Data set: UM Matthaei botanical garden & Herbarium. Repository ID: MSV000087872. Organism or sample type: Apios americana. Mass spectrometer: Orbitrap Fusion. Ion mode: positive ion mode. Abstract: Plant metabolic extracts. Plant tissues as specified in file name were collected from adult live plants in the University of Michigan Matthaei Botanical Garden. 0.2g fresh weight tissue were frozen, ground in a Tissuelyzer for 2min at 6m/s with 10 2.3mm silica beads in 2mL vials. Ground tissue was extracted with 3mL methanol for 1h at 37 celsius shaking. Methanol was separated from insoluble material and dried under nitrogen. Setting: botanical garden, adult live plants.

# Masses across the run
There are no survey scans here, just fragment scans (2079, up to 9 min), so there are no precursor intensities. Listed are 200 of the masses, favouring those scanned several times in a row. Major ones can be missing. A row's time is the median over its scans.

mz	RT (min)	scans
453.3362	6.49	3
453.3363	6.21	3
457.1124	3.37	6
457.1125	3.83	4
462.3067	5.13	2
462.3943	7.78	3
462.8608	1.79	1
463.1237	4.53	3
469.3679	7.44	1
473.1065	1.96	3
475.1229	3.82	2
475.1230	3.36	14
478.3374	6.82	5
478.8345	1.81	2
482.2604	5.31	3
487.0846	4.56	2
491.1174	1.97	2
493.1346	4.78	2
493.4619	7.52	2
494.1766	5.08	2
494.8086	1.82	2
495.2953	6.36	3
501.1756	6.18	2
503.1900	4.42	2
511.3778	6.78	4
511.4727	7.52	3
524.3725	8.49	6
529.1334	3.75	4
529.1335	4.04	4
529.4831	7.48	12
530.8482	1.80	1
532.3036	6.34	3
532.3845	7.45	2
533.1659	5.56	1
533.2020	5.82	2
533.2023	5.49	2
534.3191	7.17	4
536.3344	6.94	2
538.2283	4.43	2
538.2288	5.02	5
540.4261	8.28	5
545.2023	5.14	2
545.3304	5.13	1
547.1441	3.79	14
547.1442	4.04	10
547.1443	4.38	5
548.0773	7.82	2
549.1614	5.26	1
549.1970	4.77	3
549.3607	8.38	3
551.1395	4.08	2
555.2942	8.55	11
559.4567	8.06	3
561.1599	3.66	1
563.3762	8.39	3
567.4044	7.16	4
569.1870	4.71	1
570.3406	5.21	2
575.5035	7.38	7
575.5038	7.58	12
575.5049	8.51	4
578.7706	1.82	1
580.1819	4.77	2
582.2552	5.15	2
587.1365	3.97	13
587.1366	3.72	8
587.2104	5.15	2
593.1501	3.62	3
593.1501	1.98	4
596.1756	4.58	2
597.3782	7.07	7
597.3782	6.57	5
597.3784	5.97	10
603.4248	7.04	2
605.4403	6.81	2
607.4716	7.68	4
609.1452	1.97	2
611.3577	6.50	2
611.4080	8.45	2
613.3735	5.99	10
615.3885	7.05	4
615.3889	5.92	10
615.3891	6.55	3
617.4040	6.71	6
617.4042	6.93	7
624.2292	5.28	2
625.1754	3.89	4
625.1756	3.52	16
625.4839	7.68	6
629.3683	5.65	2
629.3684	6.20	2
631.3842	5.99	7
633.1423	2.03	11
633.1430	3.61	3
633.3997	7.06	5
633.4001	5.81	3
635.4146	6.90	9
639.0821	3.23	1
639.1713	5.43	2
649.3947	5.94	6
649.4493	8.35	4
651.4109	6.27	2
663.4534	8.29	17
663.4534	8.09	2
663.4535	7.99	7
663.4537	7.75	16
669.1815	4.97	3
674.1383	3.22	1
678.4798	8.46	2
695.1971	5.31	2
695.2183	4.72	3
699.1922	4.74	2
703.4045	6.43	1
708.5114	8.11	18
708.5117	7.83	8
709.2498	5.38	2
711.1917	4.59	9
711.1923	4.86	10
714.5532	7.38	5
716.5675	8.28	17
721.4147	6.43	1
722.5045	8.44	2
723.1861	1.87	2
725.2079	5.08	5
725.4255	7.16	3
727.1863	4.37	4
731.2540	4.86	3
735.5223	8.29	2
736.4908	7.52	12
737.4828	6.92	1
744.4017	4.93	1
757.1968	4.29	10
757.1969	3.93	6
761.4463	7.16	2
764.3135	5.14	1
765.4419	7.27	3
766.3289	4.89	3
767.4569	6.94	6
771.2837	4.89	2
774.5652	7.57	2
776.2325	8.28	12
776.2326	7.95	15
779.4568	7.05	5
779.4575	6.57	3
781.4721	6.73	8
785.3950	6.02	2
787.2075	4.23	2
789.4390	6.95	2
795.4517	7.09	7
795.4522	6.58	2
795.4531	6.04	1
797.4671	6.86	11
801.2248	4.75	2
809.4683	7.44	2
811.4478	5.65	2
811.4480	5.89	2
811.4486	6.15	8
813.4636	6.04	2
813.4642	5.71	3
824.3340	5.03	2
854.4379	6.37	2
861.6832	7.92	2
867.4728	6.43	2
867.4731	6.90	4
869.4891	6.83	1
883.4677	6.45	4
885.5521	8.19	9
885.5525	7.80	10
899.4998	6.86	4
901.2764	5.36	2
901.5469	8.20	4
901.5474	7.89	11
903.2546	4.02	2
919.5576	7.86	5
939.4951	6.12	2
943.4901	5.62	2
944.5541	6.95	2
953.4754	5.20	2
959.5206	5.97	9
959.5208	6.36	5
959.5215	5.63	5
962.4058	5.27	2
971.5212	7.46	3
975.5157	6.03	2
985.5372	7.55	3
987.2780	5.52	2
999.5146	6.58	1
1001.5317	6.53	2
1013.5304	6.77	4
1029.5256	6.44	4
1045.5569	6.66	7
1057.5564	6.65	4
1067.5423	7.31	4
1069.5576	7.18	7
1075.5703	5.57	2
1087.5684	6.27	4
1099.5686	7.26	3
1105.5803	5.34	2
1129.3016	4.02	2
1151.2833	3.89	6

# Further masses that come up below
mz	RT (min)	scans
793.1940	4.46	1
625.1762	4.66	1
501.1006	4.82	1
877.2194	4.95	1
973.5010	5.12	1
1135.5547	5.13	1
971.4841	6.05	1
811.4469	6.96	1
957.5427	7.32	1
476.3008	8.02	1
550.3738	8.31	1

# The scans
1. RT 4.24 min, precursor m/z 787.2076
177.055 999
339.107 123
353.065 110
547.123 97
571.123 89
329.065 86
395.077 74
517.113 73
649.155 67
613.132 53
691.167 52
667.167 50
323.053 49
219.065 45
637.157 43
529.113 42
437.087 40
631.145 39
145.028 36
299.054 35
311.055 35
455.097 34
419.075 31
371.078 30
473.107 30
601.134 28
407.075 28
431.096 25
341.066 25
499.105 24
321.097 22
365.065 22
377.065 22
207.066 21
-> [M+H]+ of C37H38O19; a weak lead is COc1cc(C=CC(=O)OC2C(c3c(O)c(C4OC(CO)C(O)C(O)C4O)c(O)c4c(=O)cc(-c5ccc(O)c(O)c5)oc34)OC(CO)C(O)C2O)ccc1O or something close to it. Likely class: Flavonoids.
Annotated peaks: 691.167: C35H31O15+ | 667.167: C33H31O15+ | 649.155: C33H29O14+ | 637.157: C32H29O14+ | 547.123: C29H23O11+ | 529.113: C29H21O10+ | 517.113: C28H21O10+ | 395.077: C21H15O8+ | 353.065: C19H13O7+ | 339.107: C16H19O8+ | 329.065: C17H13O7+ | 219.065: C12H11O4+ | 177.055: C10H9O3+

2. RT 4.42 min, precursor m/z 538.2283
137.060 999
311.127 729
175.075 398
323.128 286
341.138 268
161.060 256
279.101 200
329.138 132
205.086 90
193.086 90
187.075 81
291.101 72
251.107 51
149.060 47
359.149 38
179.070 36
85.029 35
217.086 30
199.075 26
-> Level 3: C26H32O11 | [M+NH4]+ | Dehydrodiconiferyl alcohol 4-O-beta-D-glucopyranoside or isomer | C1(O)C(Oc2ccc(C3Oc4c(OC)cc(C=CCO)cc4C3CO)cc2OC)OC(CO)C(O)C1O. Class: 2-arylbenzofuran flavonoids.
Annotated peaks: 359.149: C20H23O6+ | 341.138: C20H21O5+ | 329.138: C19H21O5+ | 311.127: C19H19O4+ | 291.101: C19H15O3+ | 279.101: C18H15O3+ | 251.107: C17H15O2+ | 217.086: C13H13O3+ | 205.086: C12H13O3+ | 199.075: C13H11O2+ | 193.086: C11H13O3+ | 187.075: C12H11O2+ | 175.075: C11H11O2+ | 161.060: C10H9O2+ | 149.060: C9H9O2+ | 137.060: C8H9O2+ | 85.029: C4H5O2+

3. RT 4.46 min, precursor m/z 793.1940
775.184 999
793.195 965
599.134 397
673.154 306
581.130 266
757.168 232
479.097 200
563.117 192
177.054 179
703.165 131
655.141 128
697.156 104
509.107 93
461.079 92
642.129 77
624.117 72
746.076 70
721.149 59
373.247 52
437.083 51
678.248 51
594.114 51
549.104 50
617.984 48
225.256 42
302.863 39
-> [M+Na]+ of C37H38O18; a weak lead is Apigenin 6-C-(2-O-feruloyl)glucoside 8-C-glucoside, COc1cc(C=CC(=O)OC2C(c3c(O)c(C4OC(CO)C(O)C(O)C4O)c(O)c4c(=O)cc(-c5ccc(O)cc5)oc34)OC(CO)C(O)C2O)ccc1O or something close to it.
Candidates for C37H38O18 [M+Na]+, with the chance of each: Apigenin 6-C-(2-O-feruloyl)glucoside 8-C-glucoside, COc1cc(C=CC(=O)OC2C(c3c(O)c(C4OC(CO)C(O)C(O)C4O)c(O)c4c(=O)cc(-c5ccc(O)cc5)oc34)OC(CO)C(O)C2O)ccc1O 18% | COc1cc(C=CC(=O)OC2C(c3c(O)c(C4OC(CO)C(O)C(O)C4O)c4oc(-c5ccc(O)cc5)cc(=O)c4c3O)OC(CO)C(O)C2O)ccc1O 5% | not listed 77%
Annotated peaks: 793.195: C37H38NaO18+ precursor | 775.184: C37H36NaO17+ loss of H2O | 655.141: C33H28NaO13+ | 461.079: C14H21O17+ | 437.083: C21H18NaO9+ | 177.054: C10H9O3+

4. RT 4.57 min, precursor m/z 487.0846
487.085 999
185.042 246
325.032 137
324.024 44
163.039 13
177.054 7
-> [M+Na]+ of C21H20O12; a weak lead is Hyperoside, O=c1c(OC2OC(CO)C(O)C(O)C2O)c(-c2ccc(O)c(O)c2)oc2cc(O)cc(O)c12 or something close to it. Likely class: Flavonoids.
Annotated peaks: 487.085: C21H20NaO12+ precursor | 325.032: C15H10NaO7+ | 324.024: C15H9NaO7+• | 185.042: C6H10NaO5+ | 163.039: C9H7O3+

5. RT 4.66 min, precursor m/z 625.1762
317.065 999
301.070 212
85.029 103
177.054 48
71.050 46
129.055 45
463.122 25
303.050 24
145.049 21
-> Formula C28H32O16, ion [M+H]+. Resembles isorhamnetin-3-O-rutinoside (COc1cc(-c2oc3cc(O)cc(O)c3c(=O)c2OC2OC(COC3OC(C)C(O)C(O)C3O)C(O)C(O)C2O)ccc1O) but not peak for peak; possibly an isomer. The isomer Isorhamnetin 3-O-neohesperidoside (COc1cc(-c2oc3cc(O)cc(O)c3c(=O)c2OC2OC(CO)C(O)C(O)C2OC2OC(C)C(O)C(O)C2O)ccc1O) fits about as well.
Annotated peaks: 317.065: C16H13O7+ | 145.049: C6H9O4+ | 129.055: C6H9O3+ | 85.029: C4H5O2+ | 71.050: C4H7O+

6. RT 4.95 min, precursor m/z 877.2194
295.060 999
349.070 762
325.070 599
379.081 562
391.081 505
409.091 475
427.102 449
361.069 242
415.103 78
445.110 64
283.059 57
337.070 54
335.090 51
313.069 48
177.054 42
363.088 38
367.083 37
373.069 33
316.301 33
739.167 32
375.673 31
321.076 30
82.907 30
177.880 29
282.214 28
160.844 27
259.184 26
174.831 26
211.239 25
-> [M+H]+ of C43H40O20; a weak lead is O=c1cc(-c2ccc(O)cc2)oc2c(Cc3c(O)c(C4OC(CO)C(O)C(O)C4O)c(O)c4c(=O)cc(-c5ccc(O)cc5)oc34)c(O)c(C3OC(CO)C(O)C(O)C3O)c(O)c12 or something close to it. Likely class: Flavonoids.
Candidates for C43H40O20 [M+H]+, with the chance of each: O=c1cc(-c2ccc(O)cc2)oc2c(Cc3c(O)c(C4OC(CO)C(O)C(O)C4O)c(O)c4c(=O)cc(-c5ccc(O)cc5)oc34)c(O)c(C3OC(CO)C(O)C(O)C3O)c(O)c12 35% | not listed 65%
Annotated peaks: 427.102: C22H19O9+ | 415.103: C21H19O9+ | 409.091: C22H17O8+ | 391.081: C22H15O7+ | 379.081: C21H15O7+ | 361.069: C21H13O6+ | 349.070: C20H13O6+ | 337.070: C19H13O6+ | 325.070: C18H13O6+ | 313.069: C17H13O6+ | 295.060: C17H11O5+ | 283.059: C16H11O5+ | 177.054: C10H9O3+

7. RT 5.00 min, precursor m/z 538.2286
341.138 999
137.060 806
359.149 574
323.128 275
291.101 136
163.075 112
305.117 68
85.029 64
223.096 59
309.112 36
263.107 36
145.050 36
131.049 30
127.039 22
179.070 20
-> [M+NH4]+ of C26H32O11; a weak lead is Matairesinoside, COc1cc(CC2COC(=O)C2Cc2ccc(OC3OC(CO)C(O)C(O)C3O)c(OC)c2)ccc1O or something close to it. Likely class: Lignan glycosides.
Annotated peaks: 359.149: C20H23O6+ | 341.138: C20H21O5+ | 291.101: C19H15O3+ | 223.096: C12H15O4+ | 163.075: C10H11O2+ | 137.060: C8H9O2+ | 85.029: C4H5O2+

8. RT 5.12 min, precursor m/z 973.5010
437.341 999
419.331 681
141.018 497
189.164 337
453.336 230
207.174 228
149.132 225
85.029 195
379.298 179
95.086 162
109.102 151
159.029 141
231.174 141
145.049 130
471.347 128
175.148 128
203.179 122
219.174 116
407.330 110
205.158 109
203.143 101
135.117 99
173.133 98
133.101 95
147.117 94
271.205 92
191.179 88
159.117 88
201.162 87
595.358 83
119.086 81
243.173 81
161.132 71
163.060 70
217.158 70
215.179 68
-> [M+H]+ of C48H76O20; a weak lead is CC1(COC2OC(CO)C(O)C(O)C2O)CC(=O)C2(C)CCC3(C)C(=CCC4C5(C)CCC(OC6OC(C(=O)O)C(O)C(O)C6OC6OC(CO)C(O)C(O)C6O)C(C)(CO)C5CCC43C)C2C1 or something close to it.
Annotated peaks: 471.347: C30H47O4+ | 453.336: C30H45O3+ | 437.341: C30H45O2+ | 419.331: C30H43O+ | 407.330: C29H43O+ | 379.298: C27H39O+ | 271.205: C19H27O+ | 243.173: C17H23O+ | 231.174: C16H23O+ | 219.174: C15H23O+ | 217.158: C15H21O+ | 215.179: C16H23+ | 207.174: C14H23O+ | 205.158: C14H21O+ | 203.179: C15H23+ | 203.143: C14H19O+ | 191.179: C14H23+ | 189.164: C14H21+ | 175.148: C13H19+ | 173.133: C13H17+ | 163.060: C6H11O5+ | 161.132: C12H17+ | 159.117: C12H15+ | 159.029: C6H7O5+ | 149.132: C11H17+ | 147.117: C11H15+ | 145.049: C6H9O4+ | 141.018: C6H5O4+ | 135.117: C10H15+ | 133.101: C10H13+ | 119.086: C9H11+ | 109.102: C8H13+ | 95.086: C7H11+ | 85.029: C4H5O2+

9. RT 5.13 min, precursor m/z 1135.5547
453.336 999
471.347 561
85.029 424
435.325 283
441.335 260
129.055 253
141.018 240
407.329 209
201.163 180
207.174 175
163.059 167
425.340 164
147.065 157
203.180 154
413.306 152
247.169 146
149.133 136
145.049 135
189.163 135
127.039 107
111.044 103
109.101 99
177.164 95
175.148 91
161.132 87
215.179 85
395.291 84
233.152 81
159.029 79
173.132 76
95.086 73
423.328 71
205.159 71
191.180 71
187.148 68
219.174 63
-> [M+H]+ of C54H86O25; a weak lead is CC1OC(OC2C(O)C(CO)OC(OC3C(O)C(OC4C(O)CC5(C)C(CCC6(C)C5CC=C5C7CC(C)(C)CCC7(C(=O)OC7OC(CO)C(O)C(O)C7O)CCC56C)C4(C)CO)OC(C(=O)O)C3O)C2O)C(O)C(O)C1O or something close to it.
Annotated peaks: 471.347: C30H47O4+ | 453.336: C30H45O3+ | 441.335: C29H45O3+ | 435.325: C30H43O2+ | 425.340: C29H45O2+ | 423.328: C29H43O2+ | 413.306: C27H41O3+ | 247.169: C16H23O2+ | 219.174: C15H23O+ | 215.179: C16H23+ | 207.174: C14H23O+ | 205.159: C14H21O+ | 203.180: C15H23+ | 201.163: C15H21+ | 191.180: C14H23+ | 189.163: C14H21+ | 187.148: C14H19+ | 177.164: C13H21+ | 175.148: C13H19+ | 173.132: C13H17+ | 163.059: C6H11O5+ | 161.132: C12H17+ | 159.029: C6H7O5+ | 149.133: C11H17+ | 147.065: C6H11O4+ | 145.049: C6H9O4+ | 141.018: C6H5O4+ | 129.055: C6H9O3+ | 127.039: C6H7O3+ | 111.044: C6H7O2+ | 109.101: C8H13+ | 95.086: C7H11+ | 85.029: C4H5O2+

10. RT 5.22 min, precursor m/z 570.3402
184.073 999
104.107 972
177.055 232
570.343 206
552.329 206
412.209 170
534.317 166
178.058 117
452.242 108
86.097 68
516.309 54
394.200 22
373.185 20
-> A weak lead: LPC 18:1;O3, C26H52NO10P, [M+H]+.
Annotated peaks: 570.343: C26H53NO10P+ precursor | 552.329: C26H51NO9P+ loss of H2O | 534.317: C26H49NO8P+ loss of 2 H2O | 516.309: C26H47NO7P+ loss of 3 H2O | 452.242: C20H39NO8P+ | 412.209: C17H35NO8P+ | 184.073: C5H15NO4P+ | 177.055: C10H9O3+ | 104.107: C5H14NO+ | 86.097: C5H12N+

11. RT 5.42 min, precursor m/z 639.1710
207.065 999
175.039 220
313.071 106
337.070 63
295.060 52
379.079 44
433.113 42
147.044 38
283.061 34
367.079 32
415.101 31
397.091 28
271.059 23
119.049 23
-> [M+H]+ of C32H30O14; a weak lead is COc1cc(C=CC(=O)OC2C(c3c(O)cc4oc(-c5ccc(O)cc5)cc(=O)c4c3O)OC(CO)C(O)C2O)cc(OC)c1O or something close to it. Likely class: Flavonoids.
Candidates for C32H30O14 [M+H]+, with the chance of each: COc1cc(C=CC(=O)OC2C(c3c(O)cc4oc(-c5ccc(O)cc5)cc(=O)c4c3O)OC(CO)C(O)C2O)cc(OC)c1O 35% | COc1cc(C=CC(=O)Oc2cc3oc(-c4ccc(O)cc4)cc(=O)c3c(O)c2C2OC(CO)C(O)C(O)C2O)cc(OC)c1O 4% | COc1cc(C=CC(=O)OCC2OC(c3c(O)cc4oc(-c5ccc(O)cc5)cc(=O)c4c3O)C(O)C(O)C2O)cc(OC)c1O (in silico) 3% | not listed 58%
Annotated peaks: 433.113: C21H21O10+ | 337.070: C19H13O6+ | 313.071: C17H13O6+ | 295.060: C17H11O5+ | 207.065: C11H11O4+ | 175.039: C10H7O3+

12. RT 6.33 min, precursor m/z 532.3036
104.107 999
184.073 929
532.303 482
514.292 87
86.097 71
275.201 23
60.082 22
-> Likely the lipid PC 18:3 (C26H46NO8P, [M+H]+).
Annotated peaks: 532.303: C26H47NO8P+ precursor | 514.292: C26H45NO7P+ loss of H2O | 184.073: C5H15NO4P+ | 104.107: C5H14NO+ | 86.097: C5H12N+

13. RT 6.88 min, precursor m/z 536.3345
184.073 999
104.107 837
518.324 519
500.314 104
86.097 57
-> A weak lead: LPC 18:2;O, C26H50NO8P, [M+H]+.
Annotated peaks: 518.324: C26H49NO7P+ loss of H2O | 500.314: C26H47NO6P+ loss of 2 H2O | 184.073: C5H15NO4P+ | 104.107: C5H14NO+ | 86.097: C5H12N+

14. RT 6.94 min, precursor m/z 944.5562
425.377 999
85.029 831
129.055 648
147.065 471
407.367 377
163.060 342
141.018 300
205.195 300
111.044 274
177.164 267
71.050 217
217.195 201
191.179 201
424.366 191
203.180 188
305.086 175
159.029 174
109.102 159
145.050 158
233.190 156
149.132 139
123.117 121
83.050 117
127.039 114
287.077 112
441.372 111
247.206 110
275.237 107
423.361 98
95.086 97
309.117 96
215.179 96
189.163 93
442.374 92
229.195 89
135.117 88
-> [M+NH4]+ of C48H78O17; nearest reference CC1OC(OC2C(OC3C(OC4CCC5(C)C(CCC6(C)C5CC=C5C7CC(C)(C)CC(O)C7(C)CCC56C)C4(C)C)OC(C(=O)O)C(O)C3O)OC(CO)C(O)C2O)C(O)C(O)C1O, or a close isomer. (Lipids and lipid-like molecules / Prenol lipids).
Annotated peaks: 425.377: C30H49O+ | 407.367: C30H47+ | 309.117: C12H21O9+ | 305.086: C12H17O9+ | 287.077: C12H15O8+ | 275.237: C19H31O+ | 247.206: C17H27O+ | 233.190: C16H25O+ | 229.195: C17H25+ | 217.195: C16H25+ | 215.179: C16H23+ | 205.195: C15H25+ | 203.180: C15H23+ | 191.179: C14H23+ | 177.164: C13H21+ | 163.060: C6H11O5+ | 159.029: C6H7O5+ | 147.065: C6H11O4+ | 145.050: C6H9O4+ | 141.018: C6H5O4+ | 129.055: C6H9O3+ | 127.039: C6H7O3+ | 111.044: C6H7O2+ | 109.102: C8H13+ | 85.029: C4H5O2+ | 71.050: C4H7O+

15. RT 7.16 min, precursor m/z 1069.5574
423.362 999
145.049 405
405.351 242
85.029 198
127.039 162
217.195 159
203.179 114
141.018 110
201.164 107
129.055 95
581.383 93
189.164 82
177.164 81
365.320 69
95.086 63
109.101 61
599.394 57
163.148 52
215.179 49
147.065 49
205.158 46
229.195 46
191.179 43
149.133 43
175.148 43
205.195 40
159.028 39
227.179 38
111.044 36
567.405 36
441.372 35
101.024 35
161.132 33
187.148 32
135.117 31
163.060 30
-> Likely Soyasaponin bg, CC1=C(O)C(=O)CC(OC2CC(C)(C)CC3C4=CCC5C6(C)CCC(OC7OC(C(=O)O)C(O)C(O)C7OC7OC(CO)C(O)C(O)C7OC7OC(C)C(O)C(O)C7O)C(C)(CO)C6CCC5(C)C4(C)CCC23C)O1 or a close isomer (C54H84O21, [M+H]+).
Candidates, with the chance of each: Soyasaponin bg, CC1=C(O)C(=O)CC(OC2CC(C)(C)CC3C4=CCC5C6(C)CCC(OC7OC(C(=O)O)C(O)C(O)C7OC7OC(CO)C(O)C(O)C7OC7OC(C)C(O)C(O)C7O)C(C)(CO)C6CCC5(C)C4(C)CCC23C)O1 as [M+H]+ 21% | Primulic acid, CC1OC(OC2C(OC3CCC4(C)C(CCC5(C)C4CC=C4C6CC(C)(C)CCC6(CO)C(O)CC45C)C3(C)C)OC(C(=O)O)C(OC3OC(COC4OC(CO)C(O)C(O)C4O)C(O)C(O)C3O)C2O)C(O)C(O)C1O as [M+H-2H2O]+ 3% | not listed 76%
Annotated peaks: 599.394: C36H55O7+ | 423.362: C30H47O+ | 405.351: C30H45+ | 365.320: C27H41+ | 229.195: C17H25+ | 217.195: C16H25+ | 215.179: C16H23+ | 205.158: C14H21O+ | 203.179: C15H23+ | 201.164: C15H21+ | 191.179: C14H23+ | 189.164: C14H21+ | 177.164: C13H21+ | 175.148: C13H19+ | 163.148: C12H19+ | 149.133: C11H17+ | 147.065: C6H11O4+ | 145.049: C6H9O4+ | 141.018: C6H5O4+ | 129.055: C6H9O3+ | 127.039: C6H7O3+ | 109.101: C8H13+ | 95.086: C7H11+ | 85.029: C4H5O2+

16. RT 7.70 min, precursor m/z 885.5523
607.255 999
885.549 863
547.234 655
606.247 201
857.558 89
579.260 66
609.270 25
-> [M+H]+ of C55H72N4O6; a weak lead is Pheophytin-b, C=Cc1c(C)c2cc3nc(c4c5[nH]c(cc6nc(cc1[nH]2)C(C=O)=C6CC)c(C)c5C(=O)C4C(=O)OC)C(CCC(=O)OCC=C(C)CCCC(C)CCCC(C)CCCC(C)C)C3C or something close to it. Likely class: Tetrapyrroles and derivatives.
Annotated peaks: 885.549: C55H73N4O6+ precursor | 857.558: C54H73N4O5+ loss of CO | 607.255: C35H35N4O6+ | 606.247: C35H34N4O6+• | 579.260: C34H35N4O5+ | 547.234: C33H31N4O4+

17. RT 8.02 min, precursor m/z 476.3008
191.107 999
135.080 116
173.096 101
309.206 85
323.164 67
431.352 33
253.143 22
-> Likely CCCCOCCOCC(O)COc1ccc(C(C)(C)c2ccc(OCC3CO3)cc2)cc1 (C27H38O6, [M+NH4]+). Likely class: Benzene and substituted derivatives.
Candidates for C27H38O6 [M+NH4]+, with the chance of each: CCCCOCCOCC(O)COc1ccc(C(C)(C)c2ccc(OCC3CO3)cc2)cc1 78% | not listed 22%
Annotated peaks: 309.206: C18H29O4+ | 191.107: C12H15O2+ | 173.096: C12H13O+ | 135.080: C9H11O+

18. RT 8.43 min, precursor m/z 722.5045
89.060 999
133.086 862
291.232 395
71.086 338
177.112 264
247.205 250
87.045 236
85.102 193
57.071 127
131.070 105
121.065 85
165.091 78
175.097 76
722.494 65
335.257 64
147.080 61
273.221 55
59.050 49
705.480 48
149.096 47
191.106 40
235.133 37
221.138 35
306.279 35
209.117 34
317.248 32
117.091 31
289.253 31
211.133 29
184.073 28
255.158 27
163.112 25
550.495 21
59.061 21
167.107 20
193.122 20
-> [M+NH4]+ of C37H68O12; a weak lead is CCCCCCCCCc1ccc(OCCOCCOCCOCCOCCOCCOCCOCCOCCOCCOCCO)cc1 or something close to it. Likely class: Phenol ethers.
Candidates for C37H68O12 [M+NH4]+, with the chance of each: CCCCCCCCCc1ccc(OCCOCCOCCOCCOCCOCCOCCOCCOCCOCCOCCO)cc1 37% | CCCCCCC(C)(C)c1ccc(OCCOCCOCCOCCOCCOCCOCCOCCOCCOCCOCCO)cc1 11% | CCC(C)CCC(CC)c1ccc(OCCOCCOCCOCCOCCOCCOCCOCCOCCOCCOCCO)cc1 6% | not listed 46%
Annotated peaks: 705.480: C37H69O12+ loss of NH3 | 335.257: C21H35O3+ | 291.232: C19H31O2+ | 273.221: C19H29O+ | 247.205: C17H27O+ | 191.106: C12H15O2+ | 177.112: C8H17O4+ | 175.097: C8H15O4+ | 165.091: C10H13O2+ | 149.096: C10H13O+ | 147.080: C10H11O+ | 133.086: C6H13O3+ | 131.070: C6H11O3+ | 121.065: C8H9O+ | 89.060: C4H9O2+ | 87.045: C4H7O2+ | 85.102: C6H13+ | 71.086: C5H11+ | 59.050: C3H7O+ | 57.071: C4H9+

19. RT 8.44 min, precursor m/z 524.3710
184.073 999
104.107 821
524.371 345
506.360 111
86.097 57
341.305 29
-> Fragments are those of a lysophosphatidylcholine. Mass fits LPC 18:0, C26H54NO7P, as [M+H]+.
Annotated peaks: 524.371: C26H55NO7P+ precursor | 506.360: C26H53NO6P+ loss of H2O | 184.073: C5H15NO4P+ | 104.107: C5H14NO+ | 86.097: C5H12N+

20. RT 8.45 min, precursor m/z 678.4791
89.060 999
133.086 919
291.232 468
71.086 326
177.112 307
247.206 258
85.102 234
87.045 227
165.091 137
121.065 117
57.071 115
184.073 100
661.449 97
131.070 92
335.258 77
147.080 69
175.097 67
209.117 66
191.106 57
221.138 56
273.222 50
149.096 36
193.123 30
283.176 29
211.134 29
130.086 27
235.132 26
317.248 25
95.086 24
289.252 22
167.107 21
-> [M+NH4]+ of C35H64O11; a weak lead is CCCCCCCCCc1ccc(OCCOCCOCCOCCOCCOCCOCCOCCOCCOCCO)cc1 or something close to it.
Candidates for C35H64O11 [M+NH4]+, with the chance of each: CCCCCCCCCc1ccc(OCCOCCOCCOCCOCCOCCOCCOCCOCCOCCO)cc1 18% | CCCCCCC(C)(C)c1ccc(OCCOCCOCCOCCOCCOCCOCCOCCOCCOCCO)cc1 14% | CC(C)CC(C)CC(C)c1ccc(OCCOCCOCCOCCOCCOCCOCCOCCOCCOCCO)cc1 6% | not listed 62%
Annotated peaks: 661.449: C35H65O11+ loss of NH3 | 335.258: C21H35O3+ | 291.232: C19H31O2+ | 273.222: C19H29O+ | 247.206: C17H27O+ | 221.138: C10H21O5+ | 209.117: C12H17O3+ | 191.106: C12H15O2+ | 177.112: C8H17O4+ | 175.097: C8H15O4+ | 165.091: C10H13O2+ | 147.080: C10H11O+ | 133.086: C6H13O3+ | 131.070: C6H11O3+ | 121.065: C8H9O+ | 89.060: C4H9O2+ | 87.045: C4H7O2+ | 85.102: C6H13+ | 71.086: C5H11+ | 57.071: C4H9+

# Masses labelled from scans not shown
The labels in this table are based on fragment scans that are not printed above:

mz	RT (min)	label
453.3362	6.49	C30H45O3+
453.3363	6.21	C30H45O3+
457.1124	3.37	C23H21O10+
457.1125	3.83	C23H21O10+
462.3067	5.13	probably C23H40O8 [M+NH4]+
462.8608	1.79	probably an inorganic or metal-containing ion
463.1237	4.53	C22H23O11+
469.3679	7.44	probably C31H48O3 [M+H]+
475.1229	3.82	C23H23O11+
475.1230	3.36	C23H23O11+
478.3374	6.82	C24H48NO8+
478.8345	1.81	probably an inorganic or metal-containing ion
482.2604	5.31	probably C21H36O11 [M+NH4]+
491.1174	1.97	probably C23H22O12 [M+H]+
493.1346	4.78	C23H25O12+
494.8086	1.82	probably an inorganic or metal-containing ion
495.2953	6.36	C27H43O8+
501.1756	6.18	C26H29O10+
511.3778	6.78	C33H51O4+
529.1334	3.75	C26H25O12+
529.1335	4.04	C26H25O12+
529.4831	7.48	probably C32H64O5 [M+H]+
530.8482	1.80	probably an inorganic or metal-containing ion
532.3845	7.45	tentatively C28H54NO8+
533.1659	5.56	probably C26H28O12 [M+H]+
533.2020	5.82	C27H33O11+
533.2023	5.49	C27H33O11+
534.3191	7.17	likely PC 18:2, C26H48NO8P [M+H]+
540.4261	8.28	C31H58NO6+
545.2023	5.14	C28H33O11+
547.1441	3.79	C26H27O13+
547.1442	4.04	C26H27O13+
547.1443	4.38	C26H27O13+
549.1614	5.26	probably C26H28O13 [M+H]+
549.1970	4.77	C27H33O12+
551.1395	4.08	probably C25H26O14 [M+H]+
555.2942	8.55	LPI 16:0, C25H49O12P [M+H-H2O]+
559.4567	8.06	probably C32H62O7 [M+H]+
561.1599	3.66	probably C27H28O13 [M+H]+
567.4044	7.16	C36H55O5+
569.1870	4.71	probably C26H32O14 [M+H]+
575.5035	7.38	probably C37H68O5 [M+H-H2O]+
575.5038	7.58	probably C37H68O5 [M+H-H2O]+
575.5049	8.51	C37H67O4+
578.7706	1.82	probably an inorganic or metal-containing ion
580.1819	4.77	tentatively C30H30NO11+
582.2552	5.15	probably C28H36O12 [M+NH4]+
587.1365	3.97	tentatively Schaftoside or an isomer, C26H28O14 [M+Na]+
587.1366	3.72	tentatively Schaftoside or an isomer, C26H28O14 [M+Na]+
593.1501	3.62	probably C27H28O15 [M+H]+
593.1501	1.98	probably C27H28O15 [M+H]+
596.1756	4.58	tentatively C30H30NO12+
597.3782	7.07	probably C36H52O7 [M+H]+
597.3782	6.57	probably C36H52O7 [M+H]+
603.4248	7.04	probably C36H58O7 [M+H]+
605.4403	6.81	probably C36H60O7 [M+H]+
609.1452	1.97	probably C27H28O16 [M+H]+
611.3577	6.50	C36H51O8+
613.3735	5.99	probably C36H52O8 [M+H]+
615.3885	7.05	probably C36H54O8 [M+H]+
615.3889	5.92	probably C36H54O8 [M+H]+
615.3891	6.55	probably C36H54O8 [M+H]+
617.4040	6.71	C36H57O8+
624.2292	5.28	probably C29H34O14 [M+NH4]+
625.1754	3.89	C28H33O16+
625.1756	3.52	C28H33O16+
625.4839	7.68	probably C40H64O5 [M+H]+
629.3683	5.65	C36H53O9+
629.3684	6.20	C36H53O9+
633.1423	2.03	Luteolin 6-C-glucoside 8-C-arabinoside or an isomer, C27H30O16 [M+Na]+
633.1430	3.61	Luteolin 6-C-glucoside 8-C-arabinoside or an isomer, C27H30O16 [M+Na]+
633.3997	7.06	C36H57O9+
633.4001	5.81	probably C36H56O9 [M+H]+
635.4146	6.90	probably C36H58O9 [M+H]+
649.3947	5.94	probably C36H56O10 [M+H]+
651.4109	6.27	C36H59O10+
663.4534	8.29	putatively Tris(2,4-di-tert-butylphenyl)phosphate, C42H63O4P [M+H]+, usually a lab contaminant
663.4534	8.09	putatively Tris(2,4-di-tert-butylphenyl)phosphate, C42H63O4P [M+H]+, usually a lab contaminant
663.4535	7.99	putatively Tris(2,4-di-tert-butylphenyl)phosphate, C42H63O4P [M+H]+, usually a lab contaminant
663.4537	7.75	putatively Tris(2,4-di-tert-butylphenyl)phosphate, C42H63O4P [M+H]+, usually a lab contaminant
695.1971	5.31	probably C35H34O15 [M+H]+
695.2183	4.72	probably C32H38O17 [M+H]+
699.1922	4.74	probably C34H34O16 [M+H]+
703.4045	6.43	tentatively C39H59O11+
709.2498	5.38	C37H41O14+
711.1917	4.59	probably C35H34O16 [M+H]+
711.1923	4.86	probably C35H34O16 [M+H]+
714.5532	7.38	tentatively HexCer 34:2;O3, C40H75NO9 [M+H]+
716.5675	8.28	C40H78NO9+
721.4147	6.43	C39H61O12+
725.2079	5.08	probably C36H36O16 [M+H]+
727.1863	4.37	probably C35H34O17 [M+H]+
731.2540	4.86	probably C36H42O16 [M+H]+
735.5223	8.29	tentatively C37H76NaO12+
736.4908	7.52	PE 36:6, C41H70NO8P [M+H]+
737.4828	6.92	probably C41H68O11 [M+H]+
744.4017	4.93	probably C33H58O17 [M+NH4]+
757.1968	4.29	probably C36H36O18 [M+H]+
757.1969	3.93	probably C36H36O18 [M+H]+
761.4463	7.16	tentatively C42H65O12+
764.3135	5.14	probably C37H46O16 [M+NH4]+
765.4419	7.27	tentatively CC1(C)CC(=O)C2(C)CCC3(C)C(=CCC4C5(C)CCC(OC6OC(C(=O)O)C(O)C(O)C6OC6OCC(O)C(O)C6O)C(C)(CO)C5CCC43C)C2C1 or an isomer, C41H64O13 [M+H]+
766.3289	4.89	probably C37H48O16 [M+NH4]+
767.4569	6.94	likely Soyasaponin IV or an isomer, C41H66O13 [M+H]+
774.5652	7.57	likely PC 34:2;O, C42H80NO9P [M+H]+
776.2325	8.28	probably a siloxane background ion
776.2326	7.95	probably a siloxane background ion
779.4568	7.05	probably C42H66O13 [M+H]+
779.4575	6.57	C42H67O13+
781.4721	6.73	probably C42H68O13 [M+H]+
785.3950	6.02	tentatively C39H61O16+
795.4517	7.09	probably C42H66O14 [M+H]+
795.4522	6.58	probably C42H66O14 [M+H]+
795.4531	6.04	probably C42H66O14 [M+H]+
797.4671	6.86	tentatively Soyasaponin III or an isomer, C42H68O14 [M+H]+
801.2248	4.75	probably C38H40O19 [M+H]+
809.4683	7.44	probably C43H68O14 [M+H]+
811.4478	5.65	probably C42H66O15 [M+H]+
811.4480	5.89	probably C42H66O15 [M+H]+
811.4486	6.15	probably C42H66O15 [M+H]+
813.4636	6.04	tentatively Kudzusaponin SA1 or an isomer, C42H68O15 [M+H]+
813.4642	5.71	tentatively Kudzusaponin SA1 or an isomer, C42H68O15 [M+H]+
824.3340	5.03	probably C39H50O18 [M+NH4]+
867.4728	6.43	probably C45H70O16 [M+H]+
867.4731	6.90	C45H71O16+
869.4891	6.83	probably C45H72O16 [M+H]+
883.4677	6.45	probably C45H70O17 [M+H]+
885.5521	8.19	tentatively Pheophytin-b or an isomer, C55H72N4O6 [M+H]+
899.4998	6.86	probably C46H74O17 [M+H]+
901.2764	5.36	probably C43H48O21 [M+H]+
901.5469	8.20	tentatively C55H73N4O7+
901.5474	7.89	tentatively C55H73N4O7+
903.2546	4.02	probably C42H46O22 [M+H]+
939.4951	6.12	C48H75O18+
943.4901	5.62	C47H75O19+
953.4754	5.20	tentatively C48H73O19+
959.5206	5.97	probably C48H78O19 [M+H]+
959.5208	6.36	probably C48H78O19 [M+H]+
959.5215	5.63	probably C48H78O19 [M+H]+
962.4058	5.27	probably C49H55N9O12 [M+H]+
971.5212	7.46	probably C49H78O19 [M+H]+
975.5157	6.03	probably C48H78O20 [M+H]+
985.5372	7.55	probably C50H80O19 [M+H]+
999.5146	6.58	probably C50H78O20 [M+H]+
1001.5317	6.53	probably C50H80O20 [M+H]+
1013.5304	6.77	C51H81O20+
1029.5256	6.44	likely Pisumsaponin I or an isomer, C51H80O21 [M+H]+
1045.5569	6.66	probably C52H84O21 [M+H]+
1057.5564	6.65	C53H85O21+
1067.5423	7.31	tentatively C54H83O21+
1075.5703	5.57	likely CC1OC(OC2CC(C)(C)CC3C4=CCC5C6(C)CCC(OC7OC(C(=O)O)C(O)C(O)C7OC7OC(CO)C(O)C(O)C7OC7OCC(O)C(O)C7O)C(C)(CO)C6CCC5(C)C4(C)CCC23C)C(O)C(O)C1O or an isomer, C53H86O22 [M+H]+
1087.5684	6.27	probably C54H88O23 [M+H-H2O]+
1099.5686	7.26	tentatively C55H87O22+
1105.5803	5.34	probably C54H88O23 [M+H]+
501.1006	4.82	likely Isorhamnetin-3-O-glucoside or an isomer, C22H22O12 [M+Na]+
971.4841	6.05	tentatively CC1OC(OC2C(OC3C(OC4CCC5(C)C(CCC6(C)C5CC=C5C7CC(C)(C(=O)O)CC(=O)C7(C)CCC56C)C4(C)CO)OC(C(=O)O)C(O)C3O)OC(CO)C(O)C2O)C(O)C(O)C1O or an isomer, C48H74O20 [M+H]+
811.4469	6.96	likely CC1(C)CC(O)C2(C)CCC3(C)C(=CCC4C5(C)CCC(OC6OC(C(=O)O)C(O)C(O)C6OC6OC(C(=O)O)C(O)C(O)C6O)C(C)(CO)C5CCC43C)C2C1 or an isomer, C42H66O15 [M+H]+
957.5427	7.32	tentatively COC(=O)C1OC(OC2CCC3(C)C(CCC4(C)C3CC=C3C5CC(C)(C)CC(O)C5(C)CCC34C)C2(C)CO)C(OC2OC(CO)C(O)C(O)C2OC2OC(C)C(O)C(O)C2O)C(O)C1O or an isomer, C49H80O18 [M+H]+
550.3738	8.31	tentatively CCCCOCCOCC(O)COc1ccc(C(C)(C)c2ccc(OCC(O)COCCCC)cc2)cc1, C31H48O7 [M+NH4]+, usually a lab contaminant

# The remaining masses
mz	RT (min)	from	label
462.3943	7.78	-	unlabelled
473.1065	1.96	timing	probably [M+H-H2O]+ of the molecule that gives 491.1174 (C23H22O12)
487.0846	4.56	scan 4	tentatively Hyperoside or an isomer, C21H20O12 [M+Na]+
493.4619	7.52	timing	probably [M+H-2H2O]+ of the molecule that gives 529.4831 (C32H64O5)
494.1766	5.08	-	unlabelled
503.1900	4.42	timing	probably [M+H-H2O]+ of the molecule that gives 538.2283 (C26H32O11)
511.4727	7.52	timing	probably [M+H-H2O]+ of the molecule that gives 529.4831 (C32H64O5)
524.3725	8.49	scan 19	LPC 18:0, C26H54NO7P [M+H]+
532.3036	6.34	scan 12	likely PC 18:3, C26H46NO8P [M+H]+
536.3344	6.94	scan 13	tentatively LPC 18:2;O, C26H50NO8P [M+H]+
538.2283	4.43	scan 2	tentatively Dehydrodiconiferyl alcohol 4-O-beta-D-glucopyranoside or an isomer, C26H32O11 [M+NH4]+
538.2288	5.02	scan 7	tentatively Matairesinoside or an isomer, C26H32O11 [M+NH4]+
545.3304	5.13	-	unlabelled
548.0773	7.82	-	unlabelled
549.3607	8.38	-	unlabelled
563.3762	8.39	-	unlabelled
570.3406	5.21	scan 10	tentatively LPC 18:1;O3, C26H52NO10P [M+H]+
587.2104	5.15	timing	probably [M+Na]+ of the molecule that gives 582.2552 (C28H36O12)
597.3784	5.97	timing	probably [M+H-H2O]+ of the molecule that gives 615.3889 (C36H54O8)
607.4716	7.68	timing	probably [M+H-H2O]+ of the molecule that gives 625.4839 (C40H64O5)
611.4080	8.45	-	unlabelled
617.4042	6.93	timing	probably [M+H-H2O]+ of the molecule that gives 635.4146 (C36H58O9)
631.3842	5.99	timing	probably [M+H-H2O]+ of the molecule that gives 649.3947 (C36H56O10)
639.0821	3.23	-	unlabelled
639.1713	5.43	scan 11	tentatively COc1cc(C=CC(=O)OC2C(c3c(O)cc4oc(-c5ccc(O)cc5)cc(=O)c4c3O)OC(CO)C(O)C2O)cc(OC)c1O or an isomer, C32H30O14 [M+H]+
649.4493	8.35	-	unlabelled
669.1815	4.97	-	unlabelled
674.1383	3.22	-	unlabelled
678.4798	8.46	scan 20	tentatively CCCCCCCCCc1ccc(OCCOCCOCCOCCOCCOCCOCCOCCOCCOCCO)cc1 or an isomer, C35H64O11 [M+NH4]+, usually a lab contaminant
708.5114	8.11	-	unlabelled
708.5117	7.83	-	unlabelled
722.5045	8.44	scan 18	tentatively CCCCCCCCCc1ccc(OCCOCCOCCOCCOCCOCCOCCOCCOCCOCCOCCO)cc1 or an isomer, C37H68O12 [M+NH4]+, usually a lab contaminant
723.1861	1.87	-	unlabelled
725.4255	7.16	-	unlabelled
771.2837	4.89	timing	probably [M+Na]+ of the molecule that gives 766.3289 (C37H48O16)
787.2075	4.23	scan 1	tentatively COc1cc(C=CC(=O)OC2C(c3c(O)c(C4OC(CO)C(O)C(O)C4O)c(O)c4c(=O)cc(-c5ccc(O)c(O)c5)oc34)OC(CO)C(O)C2O)ccc1O or an isomer, C37H38O19 [M+H]+
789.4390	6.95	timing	probably [M+Na]+ of the molecule that gives 767.4569 (likely Soyasaponin IV or an isomer)
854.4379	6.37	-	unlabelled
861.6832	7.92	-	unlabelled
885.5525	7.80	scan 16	tentatively Pheophytin-b or an isomer, C55H72N4O6 [M+H]+
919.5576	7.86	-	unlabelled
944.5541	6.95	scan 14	tentatively CC1OC(OC2C(OC3C(OC4CCC5(C)C(CCC6(C)C5CC=C5C7CC(C)(C)CC(O)C7(C)CCC56C)C4(C)C)OC(C(=O)O)C(O)C3O)OC(CO)C(O)C2O)C(O)C(O)C1O or an isomer, C48H78O17 [M+NH4]+
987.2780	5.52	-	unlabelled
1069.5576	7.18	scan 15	likely Soyasaponin bg or an isomer, C54H84O21 [M+H]+
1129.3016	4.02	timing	probably [2M+H]+ of the molecule that gives 587.1365 (tentatively Schaftoside or an isomer)
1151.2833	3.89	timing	probably [2M+Na]+ of the molecule that gives 587.1365 (tentatively Schaftoside or an isomer)
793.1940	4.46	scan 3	tentatively Apigenin 6-C-(2-O-feruloyl)glucoside 8-C-glucoside or an isomer, C37H38O18 [M+Na]+
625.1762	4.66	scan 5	tentatively isorhamnetin-3-O-rutinoside or an isomer, C28H32O16 [M+H]+
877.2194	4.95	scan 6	tentatively O=c1cc(-c2ccc(O)cc2)oc2c(Cc3c(O)c(C4OC(CO)C(O)C(O)C4O)c(O)c4c(=O)cc(-c5ccc(O)cc5)oc34)c(O)c(C3OC(CO)C(O)C(O)C3O)c(O)c12 or an isomer, C43H40O20 [M+H]+
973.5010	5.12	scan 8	tentatively CC1(COC2OC(CO)C(O)C(O)C2O)CC(=O)C2(C)CCC3(C)C(=CCC4C5(C)CCC(OC6OC(C(=O)O)C(O)C(O)C6OC6OC(CO)C(O)C(O)C6O)C(C)(CO)C5CCC43C)C2C1 or an isomer, C48H76O20 [M+H]+
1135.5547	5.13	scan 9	tentatively CC1OC(OC2C(O)C(CO)OC(OC3C(O)C(OC4C(O)CC5(C)C(CCC6(C)C5CC=C5C7CC(C)(C)CCC7(C(=O)OC7OC(CO)C(O)C(O)C7O)CCC56C)C4(C)CO)OC(C(=O)O)C3O)C2O)C(O)C(O)C1O or an isomer, C54H86O25 [M+H]+
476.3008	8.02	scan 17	likely CCCCOCCOCC(O)COc1ccc(C(C)(C)c2ccc(OCC3CO3)cc2)cc1, C27H38O6 [M+NH4]+, usually a lab contaminant

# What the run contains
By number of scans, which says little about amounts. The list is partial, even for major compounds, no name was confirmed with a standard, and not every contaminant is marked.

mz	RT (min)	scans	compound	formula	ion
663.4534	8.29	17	putatively Tris(2,4-di-tert-butylphenyl)phosphate, usually a lab contaminant	C42H63O4P	[M+H]+
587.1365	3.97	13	tentatively Schaftoside or an isomer	C26H28O14	[M+Na]+
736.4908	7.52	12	PE 36:6	C41H70NO8P	[M+H]+
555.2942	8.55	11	LPI 16:0	C25H49O12P	[M+H-H2O]+
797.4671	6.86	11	tentatively Soyasaponin III or an isomer	C42H68O14	[M+H]+
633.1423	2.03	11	Luteolin 6-C-glucoside 8-C-arabinoside or an isomer	C27H30O16	[M+Na]+
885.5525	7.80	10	tentatively Pheophytin-b or an isomer	C55H72N4O6	[M+H]+
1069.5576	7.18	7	likely Soyasaponin bg or an isomer	C54H84O21	[M+H]+
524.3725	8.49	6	LPC 18:0	C26H54NO7P	[M+H]+
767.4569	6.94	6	likely Soyasaponin IV or an isomer	C41H66O13	[M+H]+
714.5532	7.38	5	tentatively HexCer 34:2;O3	C40H75NO9	[M+H]+
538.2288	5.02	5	tentatively Matairesinoside or an isomer	C26H32O11	[M+NH4]+
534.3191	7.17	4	likely PC 18:2	C26H48NO8P	[M+H]+
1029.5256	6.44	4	likely Pisumsaponin I or an isomer	C51H80O21	[M+H]+
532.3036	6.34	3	likely PC 18:3	C26H46NO8P	[M+H]+
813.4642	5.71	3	tentatively Kudzusaponin SA1 or an isomer	C42H68O15	[M+H]+
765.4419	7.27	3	tentatively CC1(C)CC(=O)C2(C)CCC3(C)C(=CCC4C5(C)CCC(OC6OC(C(=O)O)C(O)C(O)C6OC6OCC(O)C(O)C6O)C(C)(CO)C5CCC43C)C2C1 or an isomer	C41H64O13	[M+H]+
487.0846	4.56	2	tentatively Hyperoside or an isomer	C21H20O12	[M+Na]+
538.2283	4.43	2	tentatively Dehydrodiconiferyl alcohol 4-O-beta-D-glucopyranoside or an isomer	C26H32O11	[M+NH4]+
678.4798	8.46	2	tentatively CCCCCCCCCc1ccc(OCCOCCOCCOCCOCCOCCOCCOCCOCCOCCO)cc1 or an isomer, usually a lab contaminant	C35H64O11	[M+NH4]+
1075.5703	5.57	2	likely CC1OC(OC2CC(C)(C)CC3C4=CCC5C6(C)CCC(OC7OC(C(=O)O)C(O)C(O)C7OC7OC(CO)C(O)C(O)C7OC7OCC(O)C(O)C7O)C(C)(CO)C6CCC5(C)C4(C)CCC23C)C(O)C(O)C1O or an isomer	C53H86O22	[M+H]+
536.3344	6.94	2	tentatively LPC 18:2;O	C26H50NO8P	[M+H]+
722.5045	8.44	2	tentatively CCCCCCCCCc1ccc(OCCOCCOCCOCCOCCOCCOCCOCCOCCOCCOCCO)cc1 or an isomer, usually a lab contaminant	C37H68O12	[M+NH4]+
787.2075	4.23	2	tentatively COc1cc(C=CC(=O)OC2C(c3c(O)c(C4OC(CO)C(O)C(O)C4O)c(O)c4c(=O)cc(-c5ccc(O)c(O)c5)oc34)OC(CO)C(O)C2O)ccc1O or an isomer	C37H38O19	[M+H]+
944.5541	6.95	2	tentatively CC1OC(OC2C(OC3C(OC4CCC5(C)C(CCC6(C)C5CC=C5C7CC(C)(C)CC(O)C7(C)CCC56C)C4(C)C)OC(C(=O)O)C(O)C3O)OC(CO)C(O)C2O)C(O)C(O)C1O or an isomer	C48H78O17	[M+NH4]+
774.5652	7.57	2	likely PC 34:2;O	C42H80NO9P	[M+H]+
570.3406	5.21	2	tentatively LPC 18:1;O3	C26H52NO10P	[M+H]+
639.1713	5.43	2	tentatively COc1cc(C=CC(=O)OC2C(c3c(O)cc4oc(-c5ccc(O)cc5)cc(=O)c4c3O)OC(CO)C(O)C2O)cc(OC)c1O or an isomer	C32H30O14	[M+H]+
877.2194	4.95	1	tentatively O=c1cc(-c2ccc(O)cc2)oc2c(Cc3c(O)c(C4OC(CO)C(O)C(O)C4O)c(O)c4c(=O)cc(-c5ccc(O)cc5)oc34)c(O)c(C3OC(CO)C(O)C(O)C3O)c(O)c12 or an isomer	C43H40O20	[M+H]+
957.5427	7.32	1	tentatively COC(=O)C1OC(OC2CCC3(C)C(CCC4(C)C3CC=C3C5CC(C)(C)CC(O)C5(C)CCC34C)C2(C)CO)C(OC2OC(CO)C(O)C(O)C2OC2OC(C)C(O)C(O)C2O)C(O)C1O or an isomer	C49H80O18	[M+H]+
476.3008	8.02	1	likely CCCCOCCOCC(O)COc1ccc(C(C)(C)c2ccc(OCC3CO3)cc2)cc1, usually a lab contaminant	C27H38O6	[M+NH4]+
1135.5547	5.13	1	tentatively CC1OC(OC2C(O)C(CO)OC(OC3C(O)C(OC4C(O)CC5(C)C(CCC6(C)C5CC=C5C7CC(C)(C)CCC7(C(=O)OC7OC(CO)C(O)C(O)C7O)CCC56C)C4(C)CO)OC(C(=O)O)C3O)C2O)C(O)C(O)C1O or an isomer	C54H86O25	[M+H]+
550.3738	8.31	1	tentatively CCCCOCCOCC(O)COc1ccc(C(C)(C)c2ccc(OCC(O)COCCCC)cc2)cc1, usually a lab contaminant	C31H48O7	[M+NH4]+
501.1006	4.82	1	likely Isorhamnetin-3-O-glucoside or an isomer	C22H22O12	[M+Na]+
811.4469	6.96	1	likely CC1(C)CC(O)C2(C)CCC3(C)C(=CCC4C5(C)CCC(OC6OC(C(=O)O)C(O)C(O)C6OC6OC(C(=O)O)C(O)C(O)C6O)C(C)(CO)C5CCC43C)C2C1 or an isomer	C42H66O15	[M+H]+
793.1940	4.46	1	tentatively Apigenin 6-C-(2-O-feruloyl)glucoside 8-C-glucoside or an isomer	C37H38O18	[M+Na]+
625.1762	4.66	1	tentatively isorhamnetin-3-O-rutinoside or an isomer	C28H32O16	[M+H]+
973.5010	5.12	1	tentatively CC1(COC2OC(CO)C(O)C(O)C2O)CC(=O)C2(C)CCC3(C)C(=CCC4C5(C)CCC(OC6OC(C(=O)O)C(O)C(O)C6OC6OC(CO)C(O)C(O)C6O)C(C)(CO)C5CCC43C)C2C1 or an isomer	C48H76O20	[M+H]+
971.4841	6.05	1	tentatively CC1OC(OC2C(OC3C(OC4CCC5(C)C(CCC6(C)C5CC=C5C7CC(C)(C(=O)O)CC(=O)C7(C)CCC56C)C4(C)CO)OC(C(=O)O)C(O)C3O)OC(CO)C(O)C2O)C(O)C(O)C1O or an isomer	C48H74O20	[M+H]+